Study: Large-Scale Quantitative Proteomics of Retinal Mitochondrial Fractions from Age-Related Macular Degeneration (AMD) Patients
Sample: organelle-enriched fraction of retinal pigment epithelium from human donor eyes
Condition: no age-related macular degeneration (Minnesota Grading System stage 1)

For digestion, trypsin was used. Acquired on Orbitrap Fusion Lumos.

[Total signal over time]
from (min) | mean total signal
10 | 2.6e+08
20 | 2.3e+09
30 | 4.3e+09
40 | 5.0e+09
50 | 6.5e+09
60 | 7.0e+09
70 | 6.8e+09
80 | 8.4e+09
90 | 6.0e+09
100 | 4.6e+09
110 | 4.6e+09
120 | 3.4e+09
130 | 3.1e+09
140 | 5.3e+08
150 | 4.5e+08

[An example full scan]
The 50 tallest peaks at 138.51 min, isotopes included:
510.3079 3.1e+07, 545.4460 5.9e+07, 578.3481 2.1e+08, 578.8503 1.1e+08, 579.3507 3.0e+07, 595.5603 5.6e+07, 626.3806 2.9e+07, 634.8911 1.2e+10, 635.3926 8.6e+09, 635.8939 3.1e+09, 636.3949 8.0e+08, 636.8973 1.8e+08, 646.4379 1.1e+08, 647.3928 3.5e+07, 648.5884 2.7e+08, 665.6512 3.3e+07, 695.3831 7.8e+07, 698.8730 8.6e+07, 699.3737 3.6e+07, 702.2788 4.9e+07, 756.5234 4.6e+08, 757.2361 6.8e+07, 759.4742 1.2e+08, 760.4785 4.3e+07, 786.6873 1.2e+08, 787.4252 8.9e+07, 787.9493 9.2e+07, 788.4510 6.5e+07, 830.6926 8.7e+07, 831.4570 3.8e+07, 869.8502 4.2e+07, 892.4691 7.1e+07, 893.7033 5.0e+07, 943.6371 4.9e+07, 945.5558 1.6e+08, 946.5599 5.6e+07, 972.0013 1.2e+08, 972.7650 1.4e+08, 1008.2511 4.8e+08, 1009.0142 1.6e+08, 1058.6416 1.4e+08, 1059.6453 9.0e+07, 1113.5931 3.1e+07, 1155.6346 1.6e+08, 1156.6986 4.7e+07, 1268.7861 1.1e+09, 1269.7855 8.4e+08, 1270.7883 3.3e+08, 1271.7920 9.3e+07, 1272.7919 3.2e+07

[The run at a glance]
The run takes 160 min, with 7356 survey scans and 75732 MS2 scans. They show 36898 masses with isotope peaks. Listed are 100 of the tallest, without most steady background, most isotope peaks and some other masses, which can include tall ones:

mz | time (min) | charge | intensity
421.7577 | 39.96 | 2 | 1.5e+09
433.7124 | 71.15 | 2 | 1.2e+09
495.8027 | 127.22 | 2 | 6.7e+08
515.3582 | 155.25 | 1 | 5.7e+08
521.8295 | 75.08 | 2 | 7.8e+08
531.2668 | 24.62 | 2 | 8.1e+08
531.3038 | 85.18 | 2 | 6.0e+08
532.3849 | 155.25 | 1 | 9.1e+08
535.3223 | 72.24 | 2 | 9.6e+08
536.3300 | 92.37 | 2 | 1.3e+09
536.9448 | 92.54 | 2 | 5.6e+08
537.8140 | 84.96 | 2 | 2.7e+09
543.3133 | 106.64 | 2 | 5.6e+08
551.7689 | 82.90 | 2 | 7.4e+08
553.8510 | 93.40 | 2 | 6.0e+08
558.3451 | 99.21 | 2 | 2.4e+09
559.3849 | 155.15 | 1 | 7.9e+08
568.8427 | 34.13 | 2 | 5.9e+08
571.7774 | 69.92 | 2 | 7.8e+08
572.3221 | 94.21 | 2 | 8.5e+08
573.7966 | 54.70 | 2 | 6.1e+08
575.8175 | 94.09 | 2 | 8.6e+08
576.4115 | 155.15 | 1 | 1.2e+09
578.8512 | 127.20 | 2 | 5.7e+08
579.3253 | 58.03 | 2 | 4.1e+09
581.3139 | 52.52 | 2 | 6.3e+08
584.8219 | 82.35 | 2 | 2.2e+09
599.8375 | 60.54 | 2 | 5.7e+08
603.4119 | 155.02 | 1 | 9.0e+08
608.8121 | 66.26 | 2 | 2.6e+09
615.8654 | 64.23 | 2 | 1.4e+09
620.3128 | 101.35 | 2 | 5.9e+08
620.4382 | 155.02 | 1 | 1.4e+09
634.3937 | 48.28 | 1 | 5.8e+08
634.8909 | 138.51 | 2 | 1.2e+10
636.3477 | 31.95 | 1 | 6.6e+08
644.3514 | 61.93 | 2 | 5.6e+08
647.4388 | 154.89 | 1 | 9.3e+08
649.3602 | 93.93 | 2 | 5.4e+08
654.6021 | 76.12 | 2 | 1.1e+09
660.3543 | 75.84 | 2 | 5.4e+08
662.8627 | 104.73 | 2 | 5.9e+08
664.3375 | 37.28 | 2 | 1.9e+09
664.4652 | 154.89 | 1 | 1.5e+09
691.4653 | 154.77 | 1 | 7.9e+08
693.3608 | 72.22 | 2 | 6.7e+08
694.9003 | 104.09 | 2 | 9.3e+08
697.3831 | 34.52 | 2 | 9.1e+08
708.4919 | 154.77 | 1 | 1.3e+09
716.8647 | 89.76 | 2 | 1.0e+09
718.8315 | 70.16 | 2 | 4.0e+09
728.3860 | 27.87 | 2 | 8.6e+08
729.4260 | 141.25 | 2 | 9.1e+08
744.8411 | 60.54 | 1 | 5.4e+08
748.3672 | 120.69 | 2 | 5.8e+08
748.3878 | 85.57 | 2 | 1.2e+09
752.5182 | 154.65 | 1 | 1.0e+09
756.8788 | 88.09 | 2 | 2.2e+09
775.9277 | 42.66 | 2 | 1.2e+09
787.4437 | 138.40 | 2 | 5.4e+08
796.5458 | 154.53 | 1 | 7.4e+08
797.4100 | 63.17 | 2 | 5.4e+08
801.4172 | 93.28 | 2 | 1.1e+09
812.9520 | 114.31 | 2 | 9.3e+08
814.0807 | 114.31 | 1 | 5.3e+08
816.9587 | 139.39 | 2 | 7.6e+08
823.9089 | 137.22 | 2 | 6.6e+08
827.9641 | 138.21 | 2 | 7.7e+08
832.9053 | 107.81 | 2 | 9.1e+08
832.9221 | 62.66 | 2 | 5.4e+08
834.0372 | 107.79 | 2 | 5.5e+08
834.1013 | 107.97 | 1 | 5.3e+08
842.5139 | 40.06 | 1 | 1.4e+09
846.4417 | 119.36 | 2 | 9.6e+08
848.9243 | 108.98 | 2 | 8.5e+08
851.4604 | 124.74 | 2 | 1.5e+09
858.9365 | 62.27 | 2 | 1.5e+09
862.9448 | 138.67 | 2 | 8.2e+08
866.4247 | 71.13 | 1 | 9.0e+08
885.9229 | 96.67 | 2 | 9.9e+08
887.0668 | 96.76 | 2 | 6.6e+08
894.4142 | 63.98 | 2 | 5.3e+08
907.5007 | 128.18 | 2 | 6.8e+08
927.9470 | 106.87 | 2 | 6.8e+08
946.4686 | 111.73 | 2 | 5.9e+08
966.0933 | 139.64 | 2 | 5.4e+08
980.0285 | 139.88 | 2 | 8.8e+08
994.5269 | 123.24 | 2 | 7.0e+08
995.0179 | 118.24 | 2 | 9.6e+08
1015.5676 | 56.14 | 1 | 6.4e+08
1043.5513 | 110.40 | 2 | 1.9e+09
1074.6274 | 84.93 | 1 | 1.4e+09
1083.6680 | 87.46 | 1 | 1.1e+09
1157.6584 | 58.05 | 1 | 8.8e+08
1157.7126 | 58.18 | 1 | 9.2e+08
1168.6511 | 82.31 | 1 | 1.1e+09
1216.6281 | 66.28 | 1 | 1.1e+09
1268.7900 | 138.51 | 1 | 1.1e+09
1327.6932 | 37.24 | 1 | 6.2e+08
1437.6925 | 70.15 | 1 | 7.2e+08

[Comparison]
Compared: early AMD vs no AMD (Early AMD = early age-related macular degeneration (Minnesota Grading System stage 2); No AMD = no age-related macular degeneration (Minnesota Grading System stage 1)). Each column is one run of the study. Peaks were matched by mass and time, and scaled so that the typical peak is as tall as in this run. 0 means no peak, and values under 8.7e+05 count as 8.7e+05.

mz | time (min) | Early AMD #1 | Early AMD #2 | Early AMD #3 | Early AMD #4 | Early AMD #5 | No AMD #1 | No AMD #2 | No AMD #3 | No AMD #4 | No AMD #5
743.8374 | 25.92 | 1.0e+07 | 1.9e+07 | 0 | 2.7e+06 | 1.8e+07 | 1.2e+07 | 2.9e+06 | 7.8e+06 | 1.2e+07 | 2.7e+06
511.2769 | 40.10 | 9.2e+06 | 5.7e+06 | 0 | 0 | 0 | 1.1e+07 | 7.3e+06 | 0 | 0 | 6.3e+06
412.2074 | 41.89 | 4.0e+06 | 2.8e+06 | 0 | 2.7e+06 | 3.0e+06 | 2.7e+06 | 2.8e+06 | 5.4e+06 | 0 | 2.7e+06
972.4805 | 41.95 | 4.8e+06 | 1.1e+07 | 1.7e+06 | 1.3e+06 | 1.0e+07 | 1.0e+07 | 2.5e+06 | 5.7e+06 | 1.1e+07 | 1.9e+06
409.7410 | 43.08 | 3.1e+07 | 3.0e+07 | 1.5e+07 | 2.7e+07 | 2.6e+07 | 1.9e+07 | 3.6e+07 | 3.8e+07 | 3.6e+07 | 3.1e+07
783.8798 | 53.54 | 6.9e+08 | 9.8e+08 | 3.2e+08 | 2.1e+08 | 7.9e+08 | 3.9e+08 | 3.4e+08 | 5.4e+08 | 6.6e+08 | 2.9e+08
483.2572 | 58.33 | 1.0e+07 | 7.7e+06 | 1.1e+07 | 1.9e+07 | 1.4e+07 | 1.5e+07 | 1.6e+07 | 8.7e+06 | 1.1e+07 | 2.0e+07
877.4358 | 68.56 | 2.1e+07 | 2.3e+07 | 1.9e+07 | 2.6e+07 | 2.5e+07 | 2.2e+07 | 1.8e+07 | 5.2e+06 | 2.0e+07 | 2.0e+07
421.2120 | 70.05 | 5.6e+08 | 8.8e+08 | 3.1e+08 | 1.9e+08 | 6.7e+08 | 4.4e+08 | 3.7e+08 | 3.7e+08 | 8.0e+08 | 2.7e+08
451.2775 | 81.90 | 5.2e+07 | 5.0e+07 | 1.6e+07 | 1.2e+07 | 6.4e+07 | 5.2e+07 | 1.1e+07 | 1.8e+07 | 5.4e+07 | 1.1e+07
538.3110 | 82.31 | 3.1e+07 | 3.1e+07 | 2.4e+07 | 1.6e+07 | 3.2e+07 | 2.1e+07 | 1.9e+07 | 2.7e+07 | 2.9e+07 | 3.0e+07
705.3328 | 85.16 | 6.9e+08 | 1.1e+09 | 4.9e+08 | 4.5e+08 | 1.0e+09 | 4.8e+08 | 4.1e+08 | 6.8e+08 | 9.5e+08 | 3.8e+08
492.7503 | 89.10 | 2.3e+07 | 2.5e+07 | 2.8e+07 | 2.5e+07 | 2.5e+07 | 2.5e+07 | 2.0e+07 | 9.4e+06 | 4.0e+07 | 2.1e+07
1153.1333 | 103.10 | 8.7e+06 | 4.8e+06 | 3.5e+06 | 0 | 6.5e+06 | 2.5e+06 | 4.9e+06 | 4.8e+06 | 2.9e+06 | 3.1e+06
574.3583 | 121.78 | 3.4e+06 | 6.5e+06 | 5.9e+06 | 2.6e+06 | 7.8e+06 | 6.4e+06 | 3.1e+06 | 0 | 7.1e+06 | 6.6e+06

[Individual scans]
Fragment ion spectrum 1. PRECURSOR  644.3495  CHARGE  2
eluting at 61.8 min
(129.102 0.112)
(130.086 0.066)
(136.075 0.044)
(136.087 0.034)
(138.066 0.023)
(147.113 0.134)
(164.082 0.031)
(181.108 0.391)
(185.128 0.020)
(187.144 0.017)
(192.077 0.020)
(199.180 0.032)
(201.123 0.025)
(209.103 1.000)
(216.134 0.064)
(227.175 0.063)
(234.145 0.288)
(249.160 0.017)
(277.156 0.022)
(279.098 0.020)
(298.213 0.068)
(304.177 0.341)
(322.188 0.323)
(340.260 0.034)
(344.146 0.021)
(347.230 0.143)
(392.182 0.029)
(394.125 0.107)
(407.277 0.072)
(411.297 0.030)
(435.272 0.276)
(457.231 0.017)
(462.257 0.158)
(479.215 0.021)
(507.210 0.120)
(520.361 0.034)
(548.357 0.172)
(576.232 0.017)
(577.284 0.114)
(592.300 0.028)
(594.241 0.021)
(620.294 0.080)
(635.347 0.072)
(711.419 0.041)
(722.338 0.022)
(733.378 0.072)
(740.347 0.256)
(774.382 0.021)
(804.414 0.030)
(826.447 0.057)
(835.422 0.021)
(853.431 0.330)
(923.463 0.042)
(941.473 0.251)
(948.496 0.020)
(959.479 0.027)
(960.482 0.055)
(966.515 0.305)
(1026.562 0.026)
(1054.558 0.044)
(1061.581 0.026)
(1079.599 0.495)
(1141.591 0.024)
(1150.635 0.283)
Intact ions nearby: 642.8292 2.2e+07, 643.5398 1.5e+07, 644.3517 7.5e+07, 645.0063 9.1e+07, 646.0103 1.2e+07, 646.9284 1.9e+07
First choice: HALIIYDDLSK, 99%
Peaks accounted for: {"209.103": "b2", "1079.599": "y9", "181.108": "a2", "304.177": "b3-H2O", "853.431": "y7", "322.188": "b3", "966.515": "y8", "234.145": "y2", "1150.635": "y10", "435.272": "b4", "740.347": "y6", "941.473": "b8", "548.357": "b5", "462.257": "y4", "347.230": "y3", "147.113": "y1", "507.210": "int(IYDD)", "577.284": "y5", "129.102": "y1-H2O", "394.125": "int(YDD)", "407.277": "a4", "635.347": "parent-H2O(2+)", "298.213": "int(ALI)", "130.086": "y1-NH3", "216.134": "y2-H2O", "227.175": "int(LI)", "826.447": "b7", "136.075": "Imm-Y", "1054.558": "b9", "923.463": "b8-H2O", "711.419": "b6", "520.361": "a5", "340.260": "int(LII)", "199.180": "int(LI-CO)", "411.297": "int(ALII)", "392.182": "int(IYD)", "1061.581": "y9-H2O", "1026.562": "a9", "201.123": "int(LS)", "1141.591": "b10", "722.338": "y6-H2O", "277.156": "int(IY)", "344.146": "int(DDL)", "835.422": "y7-H2O", "279.098": "int(YD)", "185.128": "int(AL)", "948.496": "y8-H2O", "249.160": "int(IY-CO)"}

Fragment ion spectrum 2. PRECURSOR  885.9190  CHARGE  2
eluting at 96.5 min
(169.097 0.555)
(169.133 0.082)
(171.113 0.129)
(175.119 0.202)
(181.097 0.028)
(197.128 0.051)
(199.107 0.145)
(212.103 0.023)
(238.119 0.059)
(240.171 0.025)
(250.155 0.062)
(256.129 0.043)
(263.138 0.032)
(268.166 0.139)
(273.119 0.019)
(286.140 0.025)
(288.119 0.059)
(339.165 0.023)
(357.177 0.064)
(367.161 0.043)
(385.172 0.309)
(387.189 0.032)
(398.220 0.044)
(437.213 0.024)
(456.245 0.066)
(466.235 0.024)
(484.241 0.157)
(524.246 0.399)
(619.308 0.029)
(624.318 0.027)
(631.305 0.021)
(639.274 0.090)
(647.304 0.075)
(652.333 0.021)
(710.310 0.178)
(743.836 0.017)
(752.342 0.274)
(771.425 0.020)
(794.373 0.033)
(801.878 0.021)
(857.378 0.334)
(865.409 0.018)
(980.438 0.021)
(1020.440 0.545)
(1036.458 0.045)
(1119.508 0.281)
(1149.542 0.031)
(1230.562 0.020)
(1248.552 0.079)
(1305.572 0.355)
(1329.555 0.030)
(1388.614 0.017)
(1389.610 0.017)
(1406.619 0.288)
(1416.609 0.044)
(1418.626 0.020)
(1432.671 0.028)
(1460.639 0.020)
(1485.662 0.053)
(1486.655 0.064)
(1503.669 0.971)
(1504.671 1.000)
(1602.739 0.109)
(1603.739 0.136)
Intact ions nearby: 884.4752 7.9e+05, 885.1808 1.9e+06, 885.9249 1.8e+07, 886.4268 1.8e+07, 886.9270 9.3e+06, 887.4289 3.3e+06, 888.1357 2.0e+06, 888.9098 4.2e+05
First choice: APVPTGEVYFADSFDR, 99%
Peaks accounted for: {"1504.671": "y13 13C", "1503.669": "y13", "169.097": "b2", "1020.440": "y8", "524.246": "y4", "1305.572": "y11", "857.378": "y7", "385.172": "int(PTGE)", "1406.619": "y12", "1119.508": "y9", "752.342": "y13(2+)", "175.119": "y1", "710.310": "y6", "484.241": "int(PTGEV)", "199.107": "int(PT)", "268.166": "b3", "1603.739": "y14 13C", "171.113": "int(PT-CO)", "1602.739": "y14", "639.274": "y5", "169.133": "int(PV-CO)", "1248.552": "y10", "647.304": "int(PTGEVY)", "1486.655": "y13-NH3", "250.155": "b3-H2O", "288.119": "int(TGE)", "238.119": "int(PTG-H2O)", "1485.662": "y13-H2O", "197.128": "int(PV)", "256.129": "int(PTG)", "263.138": "int(VY)", "387.189": "int(TGEV)", "181.097": "int(PT-H2O)", "240.171": "a3", "286.140": "int(GEV)", "437.213": "y3", "652.333": "b7", "801.878": "y14(2+)", "273.119": "y2-NH3", "1389.610": "y12-H2O 13C", "1388.614": "y12-H2O"}
Further peaks fit a co-eluting peptide: GAPNPWLFEEPEETR/2 at m/z 886.42, with y5 631.305, y8 1036.458, y9 1149.542, y11 1432.671

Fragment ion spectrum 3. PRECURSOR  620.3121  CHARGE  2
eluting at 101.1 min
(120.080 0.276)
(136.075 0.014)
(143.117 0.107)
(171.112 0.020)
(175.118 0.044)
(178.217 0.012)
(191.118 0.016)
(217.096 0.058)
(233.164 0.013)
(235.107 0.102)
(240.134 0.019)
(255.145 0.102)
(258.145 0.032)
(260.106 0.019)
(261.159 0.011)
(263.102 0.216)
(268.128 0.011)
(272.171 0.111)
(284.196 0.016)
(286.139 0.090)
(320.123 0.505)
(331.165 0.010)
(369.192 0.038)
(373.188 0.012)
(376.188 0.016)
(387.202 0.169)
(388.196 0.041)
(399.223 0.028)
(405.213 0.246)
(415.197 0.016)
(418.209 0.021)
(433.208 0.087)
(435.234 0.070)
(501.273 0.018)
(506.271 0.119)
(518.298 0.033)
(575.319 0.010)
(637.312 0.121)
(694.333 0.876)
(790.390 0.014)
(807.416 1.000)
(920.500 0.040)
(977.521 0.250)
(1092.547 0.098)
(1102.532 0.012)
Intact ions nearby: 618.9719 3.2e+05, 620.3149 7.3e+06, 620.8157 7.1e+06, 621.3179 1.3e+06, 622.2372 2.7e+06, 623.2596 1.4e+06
First choice: FDGILGMAYPR, 99%
Peaks accounted for: {"807.416": "y7", "694.333": "y6", "320.123": "b3", "120.080": "Imm-F", "977.521": "y9", "405.213": "a4", "263.102": "b2", "637.312": "y5", "506.271": "y4", "272.171": "y2", "143.117": "int(GI-CO)", "255.145": "y2-NH3", "235.107": "a2", "1092.547": "y10", "286.139": "int(DGI)", "433.208": "b4", "435.234": "y3", "175.118": "y1", "920.500": "y8", "399.223": "int(DGIL)", "418.209": "y3-NH3", "171.112": "int(GI)", "260.106": "int(GMA)", "284.196": "int(GIL)", "415.197": "b4-H2O", "136.075": "Imm-Y", "790.390": "y7-NH3", "373.188": "int(LGMA)"}

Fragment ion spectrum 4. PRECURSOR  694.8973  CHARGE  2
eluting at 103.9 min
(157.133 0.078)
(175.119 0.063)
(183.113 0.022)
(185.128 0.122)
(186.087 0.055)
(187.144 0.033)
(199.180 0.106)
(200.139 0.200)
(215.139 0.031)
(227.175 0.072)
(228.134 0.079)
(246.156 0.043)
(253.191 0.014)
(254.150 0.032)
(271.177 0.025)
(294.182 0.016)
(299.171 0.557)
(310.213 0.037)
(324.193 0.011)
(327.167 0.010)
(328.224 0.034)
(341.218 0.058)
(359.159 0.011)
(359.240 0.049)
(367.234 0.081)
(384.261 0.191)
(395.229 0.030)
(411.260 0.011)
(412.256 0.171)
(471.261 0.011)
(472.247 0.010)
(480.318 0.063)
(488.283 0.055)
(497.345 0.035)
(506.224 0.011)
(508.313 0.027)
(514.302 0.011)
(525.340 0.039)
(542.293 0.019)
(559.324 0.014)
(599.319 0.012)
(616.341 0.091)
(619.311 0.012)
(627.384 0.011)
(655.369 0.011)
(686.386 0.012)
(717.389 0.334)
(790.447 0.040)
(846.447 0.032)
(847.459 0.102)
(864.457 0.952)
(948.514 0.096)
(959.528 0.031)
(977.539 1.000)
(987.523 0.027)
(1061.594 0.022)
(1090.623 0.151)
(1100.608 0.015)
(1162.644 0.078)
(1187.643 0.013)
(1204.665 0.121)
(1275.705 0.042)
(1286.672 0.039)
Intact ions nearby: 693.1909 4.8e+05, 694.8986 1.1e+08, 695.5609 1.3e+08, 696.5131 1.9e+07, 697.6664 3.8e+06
First choice: LANILFTQELAR, 99%
Peaks accounted for: {"977.539": "y8", "864.457": "y7", "299.171": "b3", "717.389": "y6", "200.139": "int(NI-CO)", "384.261": "a4", "412.256": "b4", "1090.623": "y9", "185.128": "b2", "1204.665": "y10", "616.341": "y5", "228.134": "int(NI)", "157.133": "a2", "175.119": "y1", "341.218": "int(NIL)", "186.087": "int(AN)", "488.283": "y4", "359.240": "y3", "246.156": "y2", "1275.705": "y11", "525.340": "b5", "497.345": "a5", "846.447": "y7-H2O", "959.528": "y8-H2O", "395.229": "b4-NH3", "508.313": "b5-NH3", "271.177": "a3", "1187.643": "y10-NH3", "686.386": "parent-NH3(2+)", "599.319": "y5-NH3", "471.261": "y4-NH3", "506.224": "int(FTQE)"}
Further peaks fit a co-eluting peptide: IITLTGPTNAIFK/2 at m/z 694.91, with b2 227.175, y2 294.182, b3 328.224, y7 790.447, y9 948.514, y10 1061.594, y11 1162.644

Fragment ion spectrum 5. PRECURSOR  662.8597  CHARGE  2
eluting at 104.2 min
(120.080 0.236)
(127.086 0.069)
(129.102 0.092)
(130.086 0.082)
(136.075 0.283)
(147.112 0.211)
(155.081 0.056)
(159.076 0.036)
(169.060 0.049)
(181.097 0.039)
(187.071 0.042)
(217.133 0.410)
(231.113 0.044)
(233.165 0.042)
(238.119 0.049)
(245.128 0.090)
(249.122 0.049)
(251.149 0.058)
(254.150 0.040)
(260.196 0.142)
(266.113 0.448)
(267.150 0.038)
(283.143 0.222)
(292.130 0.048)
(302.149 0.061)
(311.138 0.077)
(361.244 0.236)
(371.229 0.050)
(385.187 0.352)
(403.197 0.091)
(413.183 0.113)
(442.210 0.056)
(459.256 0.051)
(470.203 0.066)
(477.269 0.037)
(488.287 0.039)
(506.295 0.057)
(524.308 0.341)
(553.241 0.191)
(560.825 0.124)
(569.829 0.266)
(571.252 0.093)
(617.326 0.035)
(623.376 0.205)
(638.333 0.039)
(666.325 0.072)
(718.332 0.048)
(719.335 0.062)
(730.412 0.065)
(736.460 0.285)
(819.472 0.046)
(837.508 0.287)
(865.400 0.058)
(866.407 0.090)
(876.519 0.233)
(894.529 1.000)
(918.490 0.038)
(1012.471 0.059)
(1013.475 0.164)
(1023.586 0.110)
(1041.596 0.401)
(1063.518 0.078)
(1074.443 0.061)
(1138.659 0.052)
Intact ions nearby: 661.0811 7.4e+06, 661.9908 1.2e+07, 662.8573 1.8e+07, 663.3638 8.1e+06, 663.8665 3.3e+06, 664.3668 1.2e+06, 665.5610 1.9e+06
First choice: EGPFGTLVYTIK, 99%
Peaks accounted for: {"894.529": "y8", "266.113": "b3-H2O", "217.133": "int(PF-CO)", "1041.596": "y9", "524.308": "y4", "837.508": "y7", "736.460": "y6", "136.075": "Imm-Y", "569.829": "y10(2+)", "120.080": "Imm-F", "361.244": "y3", "876.519": "y8-H2O", "147.112": "y1", "623.376": "y5", "260.196": "y2", "560.825": "y10-H2O(2+)", "413.183": "b4-H2O", "1023.586": "y9-H2O", "571.252": "b6-H2O", "129.102": "y1-H2O", "403.197": "int(PFGT)", "245.128": "int(PF)", "130.086": "y1-NH3", "127.086": "int(GP-CO)", "470.203": "b5-H2O", "302.149": "int(GPF)", "506.295": "y4-H2O", "155.081": "int(GP)", "1138.659": "y10", "371.229": "int(GTLV)", "169.060": "b2-H2O", "187.071": "b2", "477.269": "int(TLVY)", "159.076": "a2"}

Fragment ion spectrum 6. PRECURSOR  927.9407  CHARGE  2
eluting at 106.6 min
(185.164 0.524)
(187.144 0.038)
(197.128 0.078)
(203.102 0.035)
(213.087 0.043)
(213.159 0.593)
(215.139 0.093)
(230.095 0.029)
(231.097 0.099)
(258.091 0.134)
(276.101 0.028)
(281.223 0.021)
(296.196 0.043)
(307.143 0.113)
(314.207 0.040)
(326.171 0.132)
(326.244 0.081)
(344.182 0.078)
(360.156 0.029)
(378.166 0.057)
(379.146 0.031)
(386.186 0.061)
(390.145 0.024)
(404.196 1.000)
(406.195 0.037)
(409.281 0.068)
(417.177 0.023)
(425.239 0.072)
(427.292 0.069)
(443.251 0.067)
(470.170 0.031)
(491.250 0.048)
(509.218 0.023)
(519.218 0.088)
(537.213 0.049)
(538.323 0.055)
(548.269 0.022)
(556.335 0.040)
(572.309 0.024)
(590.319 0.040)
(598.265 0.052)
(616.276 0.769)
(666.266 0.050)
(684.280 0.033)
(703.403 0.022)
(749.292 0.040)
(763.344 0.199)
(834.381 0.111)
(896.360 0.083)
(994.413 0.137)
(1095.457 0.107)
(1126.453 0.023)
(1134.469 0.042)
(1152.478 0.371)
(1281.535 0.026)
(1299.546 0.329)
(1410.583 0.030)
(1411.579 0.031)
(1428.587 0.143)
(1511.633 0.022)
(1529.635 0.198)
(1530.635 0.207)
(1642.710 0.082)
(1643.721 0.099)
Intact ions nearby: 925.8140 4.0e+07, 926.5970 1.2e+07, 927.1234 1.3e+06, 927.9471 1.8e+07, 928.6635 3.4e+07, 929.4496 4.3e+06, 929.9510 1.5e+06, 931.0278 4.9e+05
First choice: IVITEFGTC[+57.0215]AFPDPC[+57.0215]K, 99%
Peaks accounted for: {"404.196": "y3", "616.276": "y5", "213.159": "b2", "185.164": "a2", "1152.478": "y10", "1299.546": "y11", "1530.635": "y13 13C", "763.344": "y6", "1529.635": "y13", "1428.587": "y12", "994.413": "y8", "258.091": "int(PC[+57.0215])", "326.171": "int(ITE-H2O)", "307.143": "y2", "834.381": "y7", "1095.457": "y9", "231.097": "int(TE)", "1643.721": "y14 13C", "215.139": "int(IT)", "519.218": "y4", "1642.710": "y14", "326.244": "b3", "197.128": "int(IT-H2O)", "344.182": "int(ITE)", "427.292": "b4", "409.281": "b4-H2O", "443.251": "int(VITE)", "386.186": "y3-H2O", "378.166": "int(TEF)", "538.323": "b5-H2O", "598.265": "y5-H2O", "491.250": "int(ITEF)", "296.196": "int(VIT-H2O)", "213.087": "int(PD)", "1134.469": "y10-H2O", "314.207": "int(VIT)", "556.335": "b5", "187.144": "int(IT-CO)", "203.102": "int(TE-CO)", "470.170": "int(PDPC[+57.0215])", "379.146": "int(C[+57.0215]AF)", "1411.579": "y12-H2O 13C", "1410.583": "y12-H2O", "230.095": "int(PC[+57.0215]-CO)", "360.156": "int(FPD)", "1281.535": "y11-H2O", "390.145": "int(GTC[+57.0215]A)", "1511.633": "y13-H2O", "703.403": "b6"}

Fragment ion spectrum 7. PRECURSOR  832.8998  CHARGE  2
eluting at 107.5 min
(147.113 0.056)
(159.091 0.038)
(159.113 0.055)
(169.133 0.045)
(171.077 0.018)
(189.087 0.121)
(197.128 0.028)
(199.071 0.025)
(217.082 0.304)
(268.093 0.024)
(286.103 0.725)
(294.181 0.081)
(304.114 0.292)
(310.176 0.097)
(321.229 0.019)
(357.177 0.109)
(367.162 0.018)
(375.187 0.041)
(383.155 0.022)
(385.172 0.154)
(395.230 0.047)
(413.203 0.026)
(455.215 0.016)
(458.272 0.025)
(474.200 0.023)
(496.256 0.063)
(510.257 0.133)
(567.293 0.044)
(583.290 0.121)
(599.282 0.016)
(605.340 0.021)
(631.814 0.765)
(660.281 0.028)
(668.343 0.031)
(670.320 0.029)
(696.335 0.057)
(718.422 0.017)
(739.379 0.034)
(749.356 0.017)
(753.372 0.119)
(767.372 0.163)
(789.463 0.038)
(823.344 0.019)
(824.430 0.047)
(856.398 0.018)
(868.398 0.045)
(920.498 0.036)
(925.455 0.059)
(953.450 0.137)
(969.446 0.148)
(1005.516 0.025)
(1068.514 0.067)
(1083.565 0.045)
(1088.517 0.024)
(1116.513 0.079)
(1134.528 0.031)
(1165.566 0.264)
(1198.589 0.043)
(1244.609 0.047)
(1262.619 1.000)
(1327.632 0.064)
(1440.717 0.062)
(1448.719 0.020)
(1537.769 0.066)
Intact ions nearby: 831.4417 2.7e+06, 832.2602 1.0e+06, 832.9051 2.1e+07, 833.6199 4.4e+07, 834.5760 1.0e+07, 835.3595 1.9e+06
First choice: SESVPPVTDWAWYK, 99%
Peaks accounted for: {"1262.619": "y10", "631.814": "y10(2+)", "286.103": "b3-H2O", "217.082": "b2", "304.114": "b3", "1165.566": "y9", "385.172": "b4-H2O", "969.446": "y7", "510.257": "int(PPVTD)", "189.087": "a2", "583.290": "y9(2+)", "753.372": "y5", "310.176": "y2", "294.181": "int(VPP)", "1068.514": "y8", "496.256": "y3", "696.335": "int(PPVTDW)", "147.113": "y1", "395.230": "int(PPVT)", "1244.609": "y10-H2O", "169.133": "int(VP-CO)", "868.398": "y6", "567.293": "y4", "159.091": "Imm-W", "670.320": "int(PVTDWA)", "197.128": "int(VP)", "413.203": "int(ESVP)", "199.071": "b2-H2O", "474.200": "int(TDWA)", "1448.719": "y12", "599.282": "int(PVTDW)"}
Further peaks fit a co-eluting peptide: KPLEDYMALFPSVR/2 at m/z 833.44, with y4 458.272, y5 605.340, y6 718.422, y7 789.463, y8 920.498, y9 1083.565, y10 1198.589, y11 1327.632, y12 1440.717, y13 1537.769

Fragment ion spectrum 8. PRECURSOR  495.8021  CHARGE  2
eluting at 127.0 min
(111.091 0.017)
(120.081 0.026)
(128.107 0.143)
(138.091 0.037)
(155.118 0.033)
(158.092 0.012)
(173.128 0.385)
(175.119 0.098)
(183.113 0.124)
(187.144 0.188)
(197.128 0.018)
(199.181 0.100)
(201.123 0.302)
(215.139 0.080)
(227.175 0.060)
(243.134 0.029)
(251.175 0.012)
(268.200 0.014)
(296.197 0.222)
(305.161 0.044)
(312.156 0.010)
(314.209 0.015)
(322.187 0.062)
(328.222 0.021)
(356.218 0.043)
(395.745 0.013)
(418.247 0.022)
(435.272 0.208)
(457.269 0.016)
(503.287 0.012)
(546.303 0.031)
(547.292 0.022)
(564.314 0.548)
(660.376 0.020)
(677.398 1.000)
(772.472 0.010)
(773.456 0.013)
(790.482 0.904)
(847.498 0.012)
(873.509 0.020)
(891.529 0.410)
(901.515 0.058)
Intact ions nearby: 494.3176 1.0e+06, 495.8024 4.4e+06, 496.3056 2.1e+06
First choice: VTILELFR, 99%
Peaks accounted for: {"677.398": "y5", "790.482": "y6", "564.314": "y4", "891.529": "y7", "173.128": "a2", "201.123": "b2", "296.197": "b3-H2O", "435.272": "y3", "187.144": "int(TI-CO)", "183.113": "b2-H2O", "199.181": "int(IL-CO)", "175.119": "y1", "215.139": "int(TI)", "322.187": "y2", "227.175": "int(IL)", "305.161": "y2-NH3", "356.218": "int(ILE)", "546.303": "y4-H2O", "243.134": "int(LE)", "120.081": "Imm-F", "547.292": "y4-NH3", "418.247": "y3-NH3", "328.222": "int(TIL)", "660.376": "y5-NH3", "197.128": "int(TI-H2O)", "457.269": "int(TILE)", "314.209": "b3", "773.456": "y6-NH3", "395.745": "y6(2+)", "503.287": "int(LELF)", "158.092": "y1-NH3", "772.472": "y6-H2O"}

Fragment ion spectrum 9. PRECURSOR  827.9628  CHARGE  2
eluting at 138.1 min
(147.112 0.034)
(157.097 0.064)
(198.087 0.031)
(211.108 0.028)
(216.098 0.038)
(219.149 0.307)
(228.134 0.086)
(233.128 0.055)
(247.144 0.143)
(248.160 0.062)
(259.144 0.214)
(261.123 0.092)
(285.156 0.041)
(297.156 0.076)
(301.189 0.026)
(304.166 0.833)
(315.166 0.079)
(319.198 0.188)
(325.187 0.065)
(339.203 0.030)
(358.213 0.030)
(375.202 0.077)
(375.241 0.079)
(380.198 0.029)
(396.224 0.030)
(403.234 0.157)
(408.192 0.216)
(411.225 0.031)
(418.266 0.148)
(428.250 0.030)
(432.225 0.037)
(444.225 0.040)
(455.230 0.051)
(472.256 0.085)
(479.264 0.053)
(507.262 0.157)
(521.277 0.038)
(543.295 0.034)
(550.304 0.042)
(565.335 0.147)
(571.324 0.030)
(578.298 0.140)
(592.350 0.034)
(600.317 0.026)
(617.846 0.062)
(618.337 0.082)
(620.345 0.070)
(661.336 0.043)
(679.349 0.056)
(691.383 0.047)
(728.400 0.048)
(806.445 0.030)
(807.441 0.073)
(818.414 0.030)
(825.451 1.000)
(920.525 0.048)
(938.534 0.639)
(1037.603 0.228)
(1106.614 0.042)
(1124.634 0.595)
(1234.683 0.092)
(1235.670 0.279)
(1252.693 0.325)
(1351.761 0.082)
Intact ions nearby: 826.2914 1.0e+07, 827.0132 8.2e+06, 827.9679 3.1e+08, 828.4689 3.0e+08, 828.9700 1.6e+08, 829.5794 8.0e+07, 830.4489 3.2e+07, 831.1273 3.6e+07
First choice: GVFVQSVLPYFVATK, 99%
Peaks accounted for: {"825.451": "y7", "304.166": "b3", "938.534": "y8", "1124.634": "y10", "1252.693": "y11", "219.149": "int(VF-CO)", "1235.670": "y11-NH3", "1037.603": "y9", "408.192": "int(PYF)", "319.198": "y3", "403.234": "b4", "507.262": "int(PYFV)", "418.266": "y4", "565.335": "y5", "247.144": "int(VF)", "578.298": "int(PYFVA)", "261.123": "int(PY)", "1234.683": "y11-H2O", "228.134": "int(VQ)", "618.337": "y11-NH3(2+)", "1351.761": "y12", "315.166": "int(VQS)", "375.241": "a4", "375.202": "int(FVQ)", "297.156": "int(VQS-H2O)", "807.441": "y7-H2O", "157.097": "b2", "617.846": "y11-H2O(2+)", "248.160": "y2", "679.349": "int(PYFVAT)", "233.128": "int(PY-CO)", "728.400": "y6", "920.525": "y8-H2O", "216.098": "int(QS)", "521.277": "int(LPYF)", "147.112": "y1", "198.087": "int(QS-H2O)", "428.250": "int(QSVL)", "301.189": "y3-H2O", "600.317": "b6-H2O"}

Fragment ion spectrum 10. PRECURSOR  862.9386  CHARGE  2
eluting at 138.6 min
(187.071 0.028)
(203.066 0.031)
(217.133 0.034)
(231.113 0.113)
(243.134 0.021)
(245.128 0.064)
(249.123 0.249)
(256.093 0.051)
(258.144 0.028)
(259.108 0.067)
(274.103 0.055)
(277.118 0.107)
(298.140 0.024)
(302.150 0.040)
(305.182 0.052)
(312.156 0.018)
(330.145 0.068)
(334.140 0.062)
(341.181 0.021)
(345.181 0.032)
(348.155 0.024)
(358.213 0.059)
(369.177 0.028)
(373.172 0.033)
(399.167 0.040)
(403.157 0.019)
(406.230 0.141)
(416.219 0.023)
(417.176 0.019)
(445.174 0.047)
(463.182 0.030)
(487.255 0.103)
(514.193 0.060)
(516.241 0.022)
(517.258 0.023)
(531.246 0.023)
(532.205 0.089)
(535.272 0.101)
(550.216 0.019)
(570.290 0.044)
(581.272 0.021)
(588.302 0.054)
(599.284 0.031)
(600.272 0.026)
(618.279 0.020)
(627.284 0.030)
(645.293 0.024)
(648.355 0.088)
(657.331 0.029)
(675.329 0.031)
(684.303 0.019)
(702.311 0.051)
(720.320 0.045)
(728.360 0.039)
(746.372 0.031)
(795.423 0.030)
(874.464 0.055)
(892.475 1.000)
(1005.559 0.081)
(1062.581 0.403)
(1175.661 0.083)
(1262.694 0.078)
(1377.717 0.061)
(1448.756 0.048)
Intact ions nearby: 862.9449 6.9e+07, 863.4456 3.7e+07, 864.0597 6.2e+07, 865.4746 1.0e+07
First choice: EFADSLGIPFLETSAK, 99%
Peaks accounted for: {"892.475": "y8", "1062.581": "y10", "249.123": "a2", "406.230": "y4", "277.118": "b2", "487.255": "int(PFLE)", "535.272": "y5", "532.205": "b5-H2O", "648.355": "y6", "1175.661": "y11", "1005.559": "y9", "1262.694": "y12", "330.145": "b3-H2O", "259.108": "b2-H2O", "245.128": "int(PF)", "334.140": "int(FAD)", "1377.717": "y13", "358.213": "int(IPF)", "274.103": "int(ADS)", "874.464": "y8-H2O", "588.302": "int(PFLET)", "305.182": "y3", "702.311": "b7-H2O", "256.093": "int(ADS-H2O)", "1448.756": "y14", "445.174": "b4-H2O", "720.320": "b7", "217.133": "int(PF-CO)", "373.172": "int(DSLG)", "675.329": "int(PFLETS)", "203.066": "int(DS)", "795.423": "y7", "463.182": "b4", "187.071": "int(AD)", "258.144": "int(SLG)", "645.293": "b6-H2O", "348.155": "b3", "517.258": "y5-H2O", "243.134": "int(LE)", "550.216": "b5"}

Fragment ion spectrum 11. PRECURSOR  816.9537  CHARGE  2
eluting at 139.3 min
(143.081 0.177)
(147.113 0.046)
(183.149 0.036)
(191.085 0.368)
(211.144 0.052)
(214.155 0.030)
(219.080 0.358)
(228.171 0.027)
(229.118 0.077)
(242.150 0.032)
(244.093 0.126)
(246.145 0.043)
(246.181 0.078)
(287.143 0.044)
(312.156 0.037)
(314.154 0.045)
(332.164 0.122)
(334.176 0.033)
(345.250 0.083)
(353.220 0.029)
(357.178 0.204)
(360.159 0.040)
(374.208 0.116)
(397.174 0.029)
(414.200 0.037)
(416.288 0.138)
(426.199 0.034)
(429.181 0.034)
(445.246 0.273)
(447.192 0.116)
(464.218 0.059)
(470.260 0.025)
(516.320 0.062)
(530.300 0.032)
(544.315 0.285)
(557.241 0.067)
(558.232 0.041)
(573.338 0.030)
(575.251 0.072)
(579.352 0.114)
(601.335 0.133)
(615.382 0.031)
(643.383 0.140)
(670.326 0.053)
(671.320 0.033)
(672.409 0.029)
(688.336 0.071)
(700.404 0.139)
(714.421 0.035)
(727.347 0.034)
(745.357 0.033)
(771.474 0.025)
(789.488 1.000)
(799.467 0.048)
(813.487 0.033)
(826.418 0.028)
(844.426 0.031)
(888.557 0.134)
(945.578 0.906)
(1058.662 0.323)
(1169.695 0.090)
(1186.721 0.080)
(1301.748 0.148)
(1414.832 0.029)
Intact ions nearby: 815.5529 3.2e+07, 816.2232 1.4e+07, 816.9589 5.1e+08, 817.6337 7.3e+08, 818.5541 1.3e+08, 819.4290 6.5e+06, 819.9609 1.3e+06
First choice: SMLDQLGVPLYAVVK, 99%
Peaks accounted for: {"789.488": "y7", "945.578": "y9", "191.085": "a2", "219.080": "b2", "1058.662": "y10", "544.315": "int(PLYAV)", "445.246": "int(PLYA)", "357.178": "int(LDQ)", "1301.748": "y12", "643.383": "int(PLYAVV)", "416.288": "y4", "888.557": "y8", "244.093": "int(DQ)", "332.164": "b3", "447.192": "b4", "374.208": "int(PLY)", "579.352": "y5", "1169.695": "y11-NH3", "345.250": "y3", "1186.721": "y11", "246.181": "y2", "229.118": "int(LD)", "575.251": "b5", "688.336": "b6", "557.241": "b5-H2O", "670.326": "b6-H2O", "211.144": "int(PL)", "147.113": "y1", "314.154": "b3-H2O", "360.159": "int(MLD)", "414.200": "int(DQLG)", "183.149": "int(PL-CO)", "429.181": "b4-H2O", "727.347": "b7-H2O", "745.357": "b7", "334.176": "int(YAV)", "242.150": "int(QL)", "844.426": "b8", "214.155": "int(QL-CO)", "1414.832": "y13", "826.418": "b8-H2O", "228.171": "y2-H2O", "470.260": "int(LDQL)"}

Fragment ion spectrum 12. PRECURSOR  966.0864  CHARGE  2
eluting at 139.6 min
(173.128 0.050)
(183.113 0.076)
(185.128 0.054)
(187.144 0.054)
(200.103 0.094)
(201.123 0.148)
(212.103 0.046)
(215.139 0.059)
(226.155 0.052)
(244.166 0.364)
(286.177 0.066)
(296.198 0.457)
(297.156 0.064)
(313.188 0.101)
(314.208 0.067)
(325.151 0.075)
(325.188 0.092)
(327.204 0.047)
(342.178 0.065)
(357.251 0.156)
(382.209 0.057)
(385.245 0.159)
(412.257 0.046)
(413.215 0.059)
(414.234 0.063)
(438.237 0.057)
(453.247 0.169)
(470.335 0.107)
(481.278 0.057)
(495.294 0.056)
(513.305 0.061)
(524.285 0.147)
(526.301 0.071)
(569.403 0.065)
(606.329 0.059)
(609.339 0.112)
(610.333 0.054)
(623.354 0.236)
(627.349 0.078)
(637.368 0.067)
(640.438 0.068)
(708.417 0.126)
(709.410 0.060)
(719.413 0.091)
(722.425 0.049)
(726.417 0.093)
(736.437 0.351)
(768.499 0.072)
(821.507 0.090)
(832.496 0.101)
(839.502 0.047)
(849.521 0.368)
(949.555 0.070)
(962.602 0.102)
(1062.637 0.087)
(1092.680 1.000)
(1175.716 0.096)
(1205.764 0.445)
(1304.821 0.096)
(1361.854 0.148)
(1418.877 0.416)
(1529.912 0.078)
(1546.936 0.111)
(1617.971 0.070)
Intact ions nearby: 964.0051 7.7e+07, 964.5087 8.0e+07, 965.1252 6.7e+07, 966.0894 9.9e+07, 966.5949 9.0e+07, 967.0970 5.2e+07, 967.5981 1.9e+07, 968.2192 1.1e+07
First choice: VTIAQGGVLPNIQAVLLPK, 99%
Peaks accounted for: {"1092.680": "y10", "296.198": "b3-H2O", "1205.764": "y11", "1418.877": "y14", "244.166": "y2", "623.354": "int(PNIQAV)", "453.247": "int(PNIQ)", "385.245": "b4", "357.251": "y3", "1361.854": "y13", "201.123": "b2", "524.285": "int(PNIQA)", "609.339": "b7-H2O", "1546.936": "y15", "470.335": "y4", "313.188": "int(IAQ)", "1304.821": "y12", "200.103": "int(AQ)", "726.417": "b8", "325.188": "int(LPN)", "627.349": "b7", "1529.912": "y15-NH3", "183.113": "b2-H2O", "768.499": "y7", "1617.971": "y16", "640.438": "y6", "314.208": "b3", "286.177": "int(TIA)", "569.403": "y5", "342.178": "int(QGGV)", "414.234": "int(TIAQ)", "513.305": "b5", "215.139": "int(TI)", "495.294": "b5-H2O", "185.128": "int(IA)", "187.144": "int(TI-CO)", "226.155": "y2-H2O", "173.128": "a2", "839.502": "b9", "327.204": "int(GGVL)", "412.257": "int(IQAV)", "212.103": "int(PN)"}

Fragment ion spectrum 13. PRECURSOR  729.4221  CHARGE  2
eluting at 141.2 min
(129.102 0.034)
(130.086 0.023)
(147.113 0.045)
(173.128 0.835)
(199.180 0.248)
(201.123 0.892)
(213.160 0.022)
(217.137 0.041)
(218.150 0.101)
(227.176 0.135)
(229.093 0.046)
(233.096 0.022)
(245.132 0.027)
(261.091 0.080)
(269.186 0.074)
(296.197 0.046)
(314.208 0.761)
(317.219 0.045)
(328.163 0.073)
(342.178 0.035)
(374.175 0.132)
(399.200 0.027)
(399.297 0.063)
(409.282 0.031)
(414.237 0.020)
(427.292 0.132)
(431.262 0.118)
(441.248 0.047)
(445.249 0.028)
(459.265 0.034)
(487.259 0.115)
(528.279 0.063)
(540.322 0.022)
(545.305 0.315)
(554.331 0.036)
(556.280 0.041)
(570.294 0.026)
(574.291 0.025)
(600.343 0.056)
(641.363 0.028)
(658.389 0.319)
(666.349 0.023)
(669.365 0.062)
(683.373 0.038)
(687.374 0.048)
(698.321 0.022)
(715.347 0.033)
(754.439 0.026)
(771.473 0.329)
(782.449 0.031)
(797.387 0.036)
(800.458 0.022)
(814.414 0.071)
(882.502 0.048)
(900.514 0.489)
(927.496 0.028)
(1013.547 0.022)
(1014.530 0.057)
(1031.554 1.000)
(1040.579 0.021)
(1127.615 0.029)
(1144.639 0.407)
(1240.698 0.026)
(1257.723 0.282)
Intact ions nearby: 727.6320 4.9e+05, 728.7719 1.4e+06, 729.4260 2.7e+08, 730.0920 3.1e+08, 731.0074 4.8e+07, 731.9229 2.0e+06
First choice: TVLIMELINNVAK, 99%
Peaks accounted for: {"1031.554": "y9", "201.123": "b2", "173.128": "a2", "314.208": "b3", "900.514": "y8", "1144.639": "y10", "771.473": "y7", "658.389": "y6", "545.305": "y5", "1257.723": "y11", "199.180": "int(LI-CO)", "227.176": "int(LI)", "427.292": "b4", "374.175": "int(IME)", "431.262": "y4", "487.259": "int(LIME)", "218.150": "y2", "261.091": "int(ME)", "328.163": "int(NNV)", "399.297": "a4", "528.279": "y5-NH3", "669.365": "b6-H2O", "1014.530": "y9-NH3", "882.502": "y8-H2O", "687.374": "b6", "441.248": "int(INNV)", "296.197": "b3-H2O", "229.093": "int(NN)", "147.113": "y1", "317.219": "y3", "217.137": "int(IM-CO)", "342.178": "int(INN)", "129.102": "y1-H2O", "409.282": "b4-H2O", "782.449": "b7-H2O", "1127.615": "y10-NH3", "641.363": "y6-NH3", "245.132": "int(IM)", "399.200": "int(NNVA)", "1240.698": "b11", "754.439": "y7-NH3", "130.086": "y1-NH3", "213.160": "int(VL)", "540.322": "b5-H2O", "1013.547": "y9-H2O", "233.096": "int(ME-CO)", "800.458": "b7", "414.237": "y4-NH3"}

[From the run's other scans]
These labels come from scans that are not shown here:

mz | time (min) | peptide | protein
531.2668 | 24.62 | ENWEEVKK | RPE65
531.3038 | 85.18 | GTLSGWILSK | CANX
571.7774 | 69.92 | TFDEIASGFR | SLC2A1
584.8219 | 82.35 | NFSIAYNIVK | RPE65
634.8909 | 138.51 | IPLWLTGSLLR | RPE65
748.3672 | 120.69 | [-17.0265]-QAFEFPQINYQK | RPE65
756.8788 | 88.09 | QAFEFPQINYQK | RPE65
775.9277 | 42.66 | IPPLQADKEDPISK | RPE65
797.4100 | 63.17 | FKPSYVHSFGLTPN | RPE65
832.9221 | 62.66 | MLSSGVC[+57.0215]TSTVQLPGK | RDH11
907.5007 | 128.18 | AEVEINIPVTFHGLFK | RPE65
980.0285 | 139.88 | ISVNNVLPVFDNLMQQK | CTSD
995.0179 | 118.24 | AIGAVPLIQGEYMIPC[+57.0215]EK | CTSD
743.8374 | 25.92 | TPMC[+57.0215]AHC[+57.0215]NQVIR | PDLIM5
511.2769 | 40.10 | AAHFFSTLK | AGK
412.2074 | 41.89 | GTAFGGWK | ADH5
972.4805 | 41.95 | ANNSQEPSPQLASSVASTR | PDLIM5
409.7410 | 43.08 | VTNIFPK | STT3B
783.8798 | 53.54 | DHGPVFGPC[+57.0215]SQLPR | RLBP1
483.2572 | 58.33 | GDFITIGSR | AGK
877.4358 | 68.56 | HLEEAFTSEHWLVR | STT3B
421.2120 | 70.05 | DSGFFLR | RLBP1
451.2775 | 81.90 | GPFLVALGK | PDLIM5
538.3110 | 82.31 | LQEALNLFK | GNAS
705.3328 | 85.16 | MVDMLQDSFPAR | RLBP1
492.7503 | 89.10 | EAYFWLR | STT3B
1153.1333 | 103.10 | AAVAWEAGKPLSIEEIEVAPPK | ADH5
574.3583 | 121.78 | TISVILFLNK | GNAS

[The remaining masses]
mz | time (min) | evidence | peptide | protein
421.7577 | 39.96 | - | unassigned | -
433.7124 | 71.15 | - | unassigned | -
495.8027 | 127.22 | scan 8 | VTILELFR | SLC2A1
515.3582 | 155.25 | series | probably an ethoxylated polymer, in a series 44.026 Da apart in neutral mass | -
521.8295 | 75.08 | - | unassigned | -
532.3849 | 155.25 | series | probably an ethoxylated polymer, in a series 44.026 Da apart in neutral mass | -
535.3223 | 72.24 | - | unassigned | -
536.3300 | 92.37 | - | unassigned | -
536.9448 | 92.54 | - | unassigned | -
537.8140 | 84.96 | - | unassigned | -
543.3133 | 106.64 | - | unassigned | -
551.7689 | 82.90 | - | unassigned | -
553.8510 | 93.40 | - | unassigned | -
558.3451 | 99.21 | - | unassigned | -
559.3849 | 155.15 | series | probably an ethoxylated polymer, in a series 44.026 Da apart in neutral mass | -
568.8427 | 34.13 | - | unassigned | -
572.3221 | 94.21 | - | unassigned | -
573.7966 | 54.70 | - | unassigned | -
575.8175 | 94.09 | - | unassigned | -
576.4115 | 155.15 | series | probably an ethoxylated polymer, in a series 44.026 Da apart in neutral mass | -
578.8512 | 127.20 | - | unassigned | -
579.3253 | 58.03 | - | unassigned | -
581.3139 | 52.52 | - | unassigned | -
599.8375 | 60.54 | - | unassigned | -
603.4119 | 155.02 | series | probably an ethoxylated polymer, in a series 44.026 Da apart in neutral mass | -
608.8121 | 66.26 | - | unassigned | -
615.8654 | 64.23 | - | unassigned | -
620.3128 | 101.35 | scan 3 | FDGILGMAYPR | CTSD
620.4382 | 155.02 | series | probably an ethoxylated polymer, in a series 44.026 Da apart in neutral mass | -
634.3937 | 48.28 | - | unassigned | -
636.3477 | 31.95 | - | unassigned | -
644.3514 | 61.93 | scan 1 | HALIIYDDLSK | ATP5F1A
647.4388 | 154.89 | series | probably an ethoxylated polymer, in a series 44.026 Da apart in neutral mass | -
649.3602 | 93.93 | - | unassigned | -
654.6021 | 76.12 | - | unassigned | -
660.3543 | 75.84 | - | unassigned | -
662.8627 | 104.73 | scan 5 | EGPFGTLVYTIK | TIMP3
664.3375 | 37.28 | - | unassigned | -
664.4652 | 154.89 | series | probably an ethoxylated polymer, in a series 44.026 Da apart in neutral mass | -
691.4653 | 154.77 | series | probably an ethoxylated polymer, in a series 44.026 Da apart in neutral mass | -
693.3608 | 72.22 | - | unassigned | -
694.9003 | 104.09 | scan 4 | LANILFTQELAR | RDH11
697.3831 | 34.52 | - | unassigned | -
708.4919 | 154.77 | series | probably an ethoxylated polymer, in a series 44.026 Da apart in neutral mass | -
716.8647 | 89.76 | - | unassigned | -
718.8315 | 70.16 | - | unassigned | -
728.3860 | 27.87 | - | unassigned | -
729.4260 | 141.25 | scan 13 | TVLIMELINNVAK | ATP5F1B
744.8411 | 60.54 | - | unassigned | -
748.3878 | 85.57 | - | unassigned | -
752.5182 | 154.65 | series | probably an ethoxylated polymer, in a series 44.026 Da apart in neutral mass | -
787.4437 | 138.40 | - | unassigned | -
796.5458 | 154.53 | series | probably an ethoxylated polymer, in a series 44.026 Da apart in neutral mass | -
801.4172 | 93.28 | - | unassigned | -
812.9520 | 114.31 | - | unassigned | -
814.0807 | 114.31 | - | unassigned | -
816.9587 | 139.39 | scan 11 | SMLDQLGVPLYAVVK | PRXL2A
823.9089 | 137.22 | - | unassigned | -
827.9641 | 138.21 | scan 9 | GVFVQSVLPYFVATK | HSD17B12
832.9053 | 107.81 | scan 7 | SESVPPVTDWAWYK | BSG
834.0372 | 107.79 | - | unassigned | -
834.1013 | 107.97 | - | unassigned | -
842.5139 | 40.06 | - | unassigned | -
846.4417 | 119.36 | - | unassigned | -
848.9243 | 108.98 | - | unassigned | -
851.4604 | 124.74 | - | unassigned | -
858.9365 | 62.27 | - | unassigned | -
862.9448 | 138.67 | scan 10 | EFADSLGIPFLETSAK | RAB1A (or a close relative)
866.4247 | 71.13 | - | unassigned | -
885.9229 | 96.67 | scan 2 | APVPTGEVYFADSFDR | CANX
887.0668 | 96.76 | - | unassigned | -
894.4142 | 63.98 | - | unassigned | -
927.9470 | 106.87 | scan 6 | IVITEFGTC[+57.0215]AFPDPC[+57.0215]K | RPE65
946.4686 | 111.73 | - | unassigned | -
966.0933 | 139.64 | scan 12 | VTIAQGGVLPNIQAVLLPK | H2AC1 (or a close relative)
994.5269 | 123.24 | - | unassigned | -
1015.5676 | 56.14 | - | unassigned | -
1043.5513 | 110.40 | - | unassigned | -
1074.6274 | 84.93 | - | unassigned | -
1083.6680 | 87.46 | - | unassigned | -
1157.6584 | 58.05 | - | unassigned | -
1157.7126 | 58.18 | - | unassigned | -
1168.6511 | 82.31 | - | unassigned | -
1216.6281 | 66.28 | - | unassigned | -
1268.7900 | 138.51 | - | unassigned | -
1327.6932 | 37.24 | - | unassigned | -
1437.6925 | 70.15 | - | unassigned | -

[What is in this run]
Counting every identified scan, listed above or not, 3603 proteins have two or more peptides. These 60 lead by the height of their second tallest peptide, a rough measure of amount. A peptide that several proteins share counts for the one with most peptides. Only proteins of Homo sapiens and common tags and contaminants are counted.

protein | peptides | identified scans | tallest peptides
Retinoid isomerohydrolase (RPE65, Q16518) | 119 | 454 | 1.2e+10 2.2e+09 2.2e+09
Cathepsin D (CTSD, P07339) | 37 | 113 | 9.6e+08 8.8e+08 5.9e+08
Solute carrier family 2, facilitated glucose transporter member 1 (SLC2A1, P11166) | 24 | 53 | 7.8e+08 6.7e+08 7.9e+07
Calnexin (CANX, P27824) | 57 | 159 | 9.9e+08 6.0e+08 2.8e+08
Retinol dehydrogenase 5 (RDH5, Q92781) | 36 | 87 | 1.5e+09 5.4e+08 2.8e+08
Retinol dehydrogenase 11 (RDH11, Q8TC12) | 31 | 62 | 9.3e+08 5.4e+08 1.7e+08
Tubulin alpha-1B chain (TUBA1B, P68363) (or a close relative) | 52 | 119 | 1.3e+09 5.1e+08 7.8e+07
Retinaldehyde-binding protein 1 (RLBP1, P12271) | 34 | 81 | 9.6e+08 4.8e+08 4.4e+08
ATP synthase F(1) complex subunit beta, mitochondrial (ATP5F1B, P06576) | 51 | 118 | 9.1e+08 4.7e+08 3.4e+08
Actin, cytoplasmic 2 (ACTG1, P63261) | 43 | 123 | 1.0e+09 4.3e+08 2.7e+08
ADP/ATP translocase 1 (SLC25A4, P12235) | 28 | 76 | 1.6e+09 4.0e+08 3.7e+08
Tubulin beta-4B chain (TUBB4B, P68371) | 63 | 193 | 5.0e+08 2.6e+08 2.3e+08
RPE-retinal G protein-coupled receptor (RGR, P47804) | 26 | 129 | 4.2e+09 2.6e+08 1.4e+08
Metalloproteinase inhibitor 3 (TIMP3, P35625) | 16 | 54 | 5.9e+08 2.5e+08 1.4e+08
Sodium/potassium-transporting ATPase subunit alpha-1 (ATP1A1, P05023) | 53 | 91 | 2.7e+08 2.4e+08 6.2e+07
Non-selective voltage-gated ion channel VDAC1 (VDAC1, P21796) | 22 | 67 | 2.7e+08 2.4e+08 2.0e+08
Elongation factor Tu, mitochondrial (TUFM, P49411) | 31 | 58 | 3.1e+08 2.3e+08 7.8e+07
Amino acid transporter heavy chain SLC3A2 (SLC3A2, P08195) | 39 | 54 | 2.9e+08 2.0e+08 1.0e+08
Protein disulfide-isomerase A3 (PDIA3, P30101) | 51 | 101 | 5.3e+08 1.9e+08 1.1e+08
Endoplasmic reticulum chaperone BiP (HSPA5, P11021) | 48 | 98 | 3.8e+08 1.9e+08 1.2e+08
Basigin (BSG, P35613) | 23 | 72 | 9.1e+08 1.9e+08 9.3e+06
ATP synthase F(1) complex subunit alpha, mitochondrial (ATP5F1A, P25705) | 44 | 95 | 5.6e+08 1.7e+08 8.8e+07
Elongation factor 1-alpha 1 (EEF1A1, P68104) (or a close relative) | 45 | 90 | 2.4e+08 1.7e+08 1.0e+08
Histone H1.2 (H1-2, P16403) | 9 | 13 | 2.1e+08 1.7e+08 5.5e+06
Dolichyl-diphosphooligosaccharide--protein glycosyltransferase subunit 1 (RPN1, P04843) | 45 | 80 | 1.6e+08 1.6e+08 1.3e+08
Glyceraldehyde-3-phosphate dehydrogenase (GAPDH, P04406) | 27 | 57 | 2.8e+08 1.6e+08 7.8e+07
Peroxiredoxin-like 2A (PRXL2A, Q9BRX8) | 23 | 52 | 7.6e+08 1.6e+08 1.4e+08
Protein disulfide-isomerase (P4HB, P07237) | 42 | 78 | 1.7e+08 1.5e+08 1.2e+08
Retinol-binding protein 1 (RBP1, P09455) | 19 | 33 | 1.5e+08 1.5e+08 2.9e+07
Endoplasmin (HSP90B1, P14625) | 70 | 125 | 1.7e+08 1.4e+08 1.4e+08
Long-chain-fatty-acid--CoA ligase 5 (ACSL5, Q9ULC5) | 43 | 76 | 2.2e+08 1.4e+08 1.3e+08
ADP/ATP translocase 2 (SLC25A5, P05141) | 9 | 18 | 4.7e+08 1.4e+08 3.6e+07
Clusterin (CLU, P10909) | 32 | 69 | 3.7e+08 1.3e+08 8.4e+07
Epoxide hydrolase 1 (EPHX1, P07099) | 41 | 66 | 1.6e+08 1.3e+08 6.5e+07
Vitronectin (VTN, P04004) | 24 | 52 | 2.6e+08 1.3e+08 9.5e+07
Non-selective voltage-gated ion channel VDAC2 (VDAC2, P45880) | 18 | 41 | 1.9e+08 1.3e+08 3.5e+07
Prenylcysteine oxidase 1 (PCYOX1, Q9UHG3) | 34 | 85 | 2.1e+08 1.2e+08 7.6e+07
Calumenin (CALU, O43852) | 29 | 68 | 1.6e+08 1.2e+08 1.1e+08
Erlin-2 (ERLIN2, O94905) | 26 | 43 | 1.5e+08 1.2e+08 9.5e+07
Very-long-chain 3-oxoacyl-CoA reductase (HSD17B12, Q53GQ0) | 25 | 42 | 7.7e+08 1.2e+08 6.0e+07
Peroxisomal bifunctional enzyme (EHHADH, Q08426) | 60 | 102 | 1.9e+08 1.1e+08 7.0e+07
Ezrin (EZR, P15311) | 40 | 53 | 1.3e+08 1.1e+08 9.4e+07
ATP synthase peripheral stalk subunit b, mitochondrial (ATP5PB, P24539) | 18 | 29 | 1.5e+08 1.1e+08 5.5e+07
Peptidyl-prolyl cis-trans isomerase B (PPIB, P23284) | 13 | 29 | 1.6e+08 1.1e+08 1.1e+08
Ras-related protein Rab-1A (RAB1A, P62820) | 14 | 28 | 8.2e+08 1.1e+08 6.0e+07
Glucosidase 2 subunit beta (PRKCSH, P14314) | 33 | 61 | 2.0e+08 1.0e+08 8.5e+07
Retinol dehydrogenase 10 (RDH10, Q8IZV5) | 26 | 55 | 1.9e+08 1.0e+08 1.3e+07
Creatine kinase B-type (CKB, P12277) | 25 | 47 | 1.7e+08 1.0e+08 7.6e+07
2-hydroxyacyl-CoA lyase 2 (ILVBL, A1L0T0) | 35 | 64 | 1.0e+08 9.9e+07 7.8e+07
Trifunctional enzyme subunit alpha, mitochondrial (HADHA, P40939) | 48 | 91 | 1.4e+08 9.7e+07 7.6e+07
Peroxisomal multifunctional enzyme type 2 (HSD17B4, P51659) | 47 | 79 | 1.2e+08 9.6e+07 8.3e+07
Integrin alpha-V (ITGAV, P06756) | 75 | 144 | 2.1e+08 9.4e+07 6.3e+07
Solute carrier family 25 member 3 (SLC25A3, Q00325) | 21 | 37 | 2.8e+08 9.3e+07 4.0e+07
Brain acid soluble protein 1 (BASP1, P80723) | 26 | 52 | 1.0e+08 8.8e+07 5.5e+07
Heat shock cognate 71 kDa protein (HSPA8, P11142) | 32 | 53 | 1.6e+08 8.6e+07 6.8e+07
NADH-cytochrome b5 reductase 1 (CYB5R1, Q9UHQ9) | 21 | 27 | 9.7e+07 8.6e+07 5.9e+07
ATP-binding cassette sub-family D member 3 (ABCD3, P28288) | 36 | 58 | 2.0e+08 8.4e+07 6.8e+07
Peroxiredoxin-1 (PRDX1, Q06830) | 17 | 27 | 9.5e+07 8.1e+07 2.9e+07
ATP synthase F(1) complex subunit gamma, mitochondrial (ATP5F1C, P36542) | 10 | 13 | 1.2e+08 8.0e+07 5.1e+07
Glutamate dehydrogenase 1, mitochondrial (GLUD1, P00367) | 32 | 55 | 9.2e+07 7.9e+07 3.6e+07

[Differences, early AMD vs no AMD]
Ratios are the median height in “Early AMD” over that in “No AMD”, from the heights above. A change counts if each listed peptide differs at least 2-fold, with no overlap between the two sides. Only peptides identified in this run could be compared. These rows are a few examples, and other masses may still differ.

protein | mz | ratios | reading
Retinaldehyde-binding protein 1 (RLBP1, P12271) | 705.3328, 421.2120, 783.8798 | 1.4, 1.51, 1.8 | no clear change
Alcohol dehydrogenase class-3 (ADH5, P11766) | 412.2074, 1153.1333 | 1, 1.55 | no clear change
PDZ and LIM domain protein 5 (PDLIM5, Q96HC4) | 451.2775, 743.8374, 972.4805 | 2.8, 1.3, 0.84 | no clear change
Dolichyl-diphosphooligosaccharide--protein glycosyltransferase subunit STT3B (STT3B, Q8TCJ2) | 492.7503, 877.4358, 409.7410 | 1.2, 1.1, 0.75 | no clear change
Guanine nucleotide-binding protein G(s) subunit alpha isoforms short (GNAS, P63092) | 538.3110, 574.3583 | 1.1, 0.92 | no clear change
Acylglycerol kinase, mitochondrial (AGK, Q53H12) | 483.2572, 511.2769 | 0.73, under 0.14 | no clear change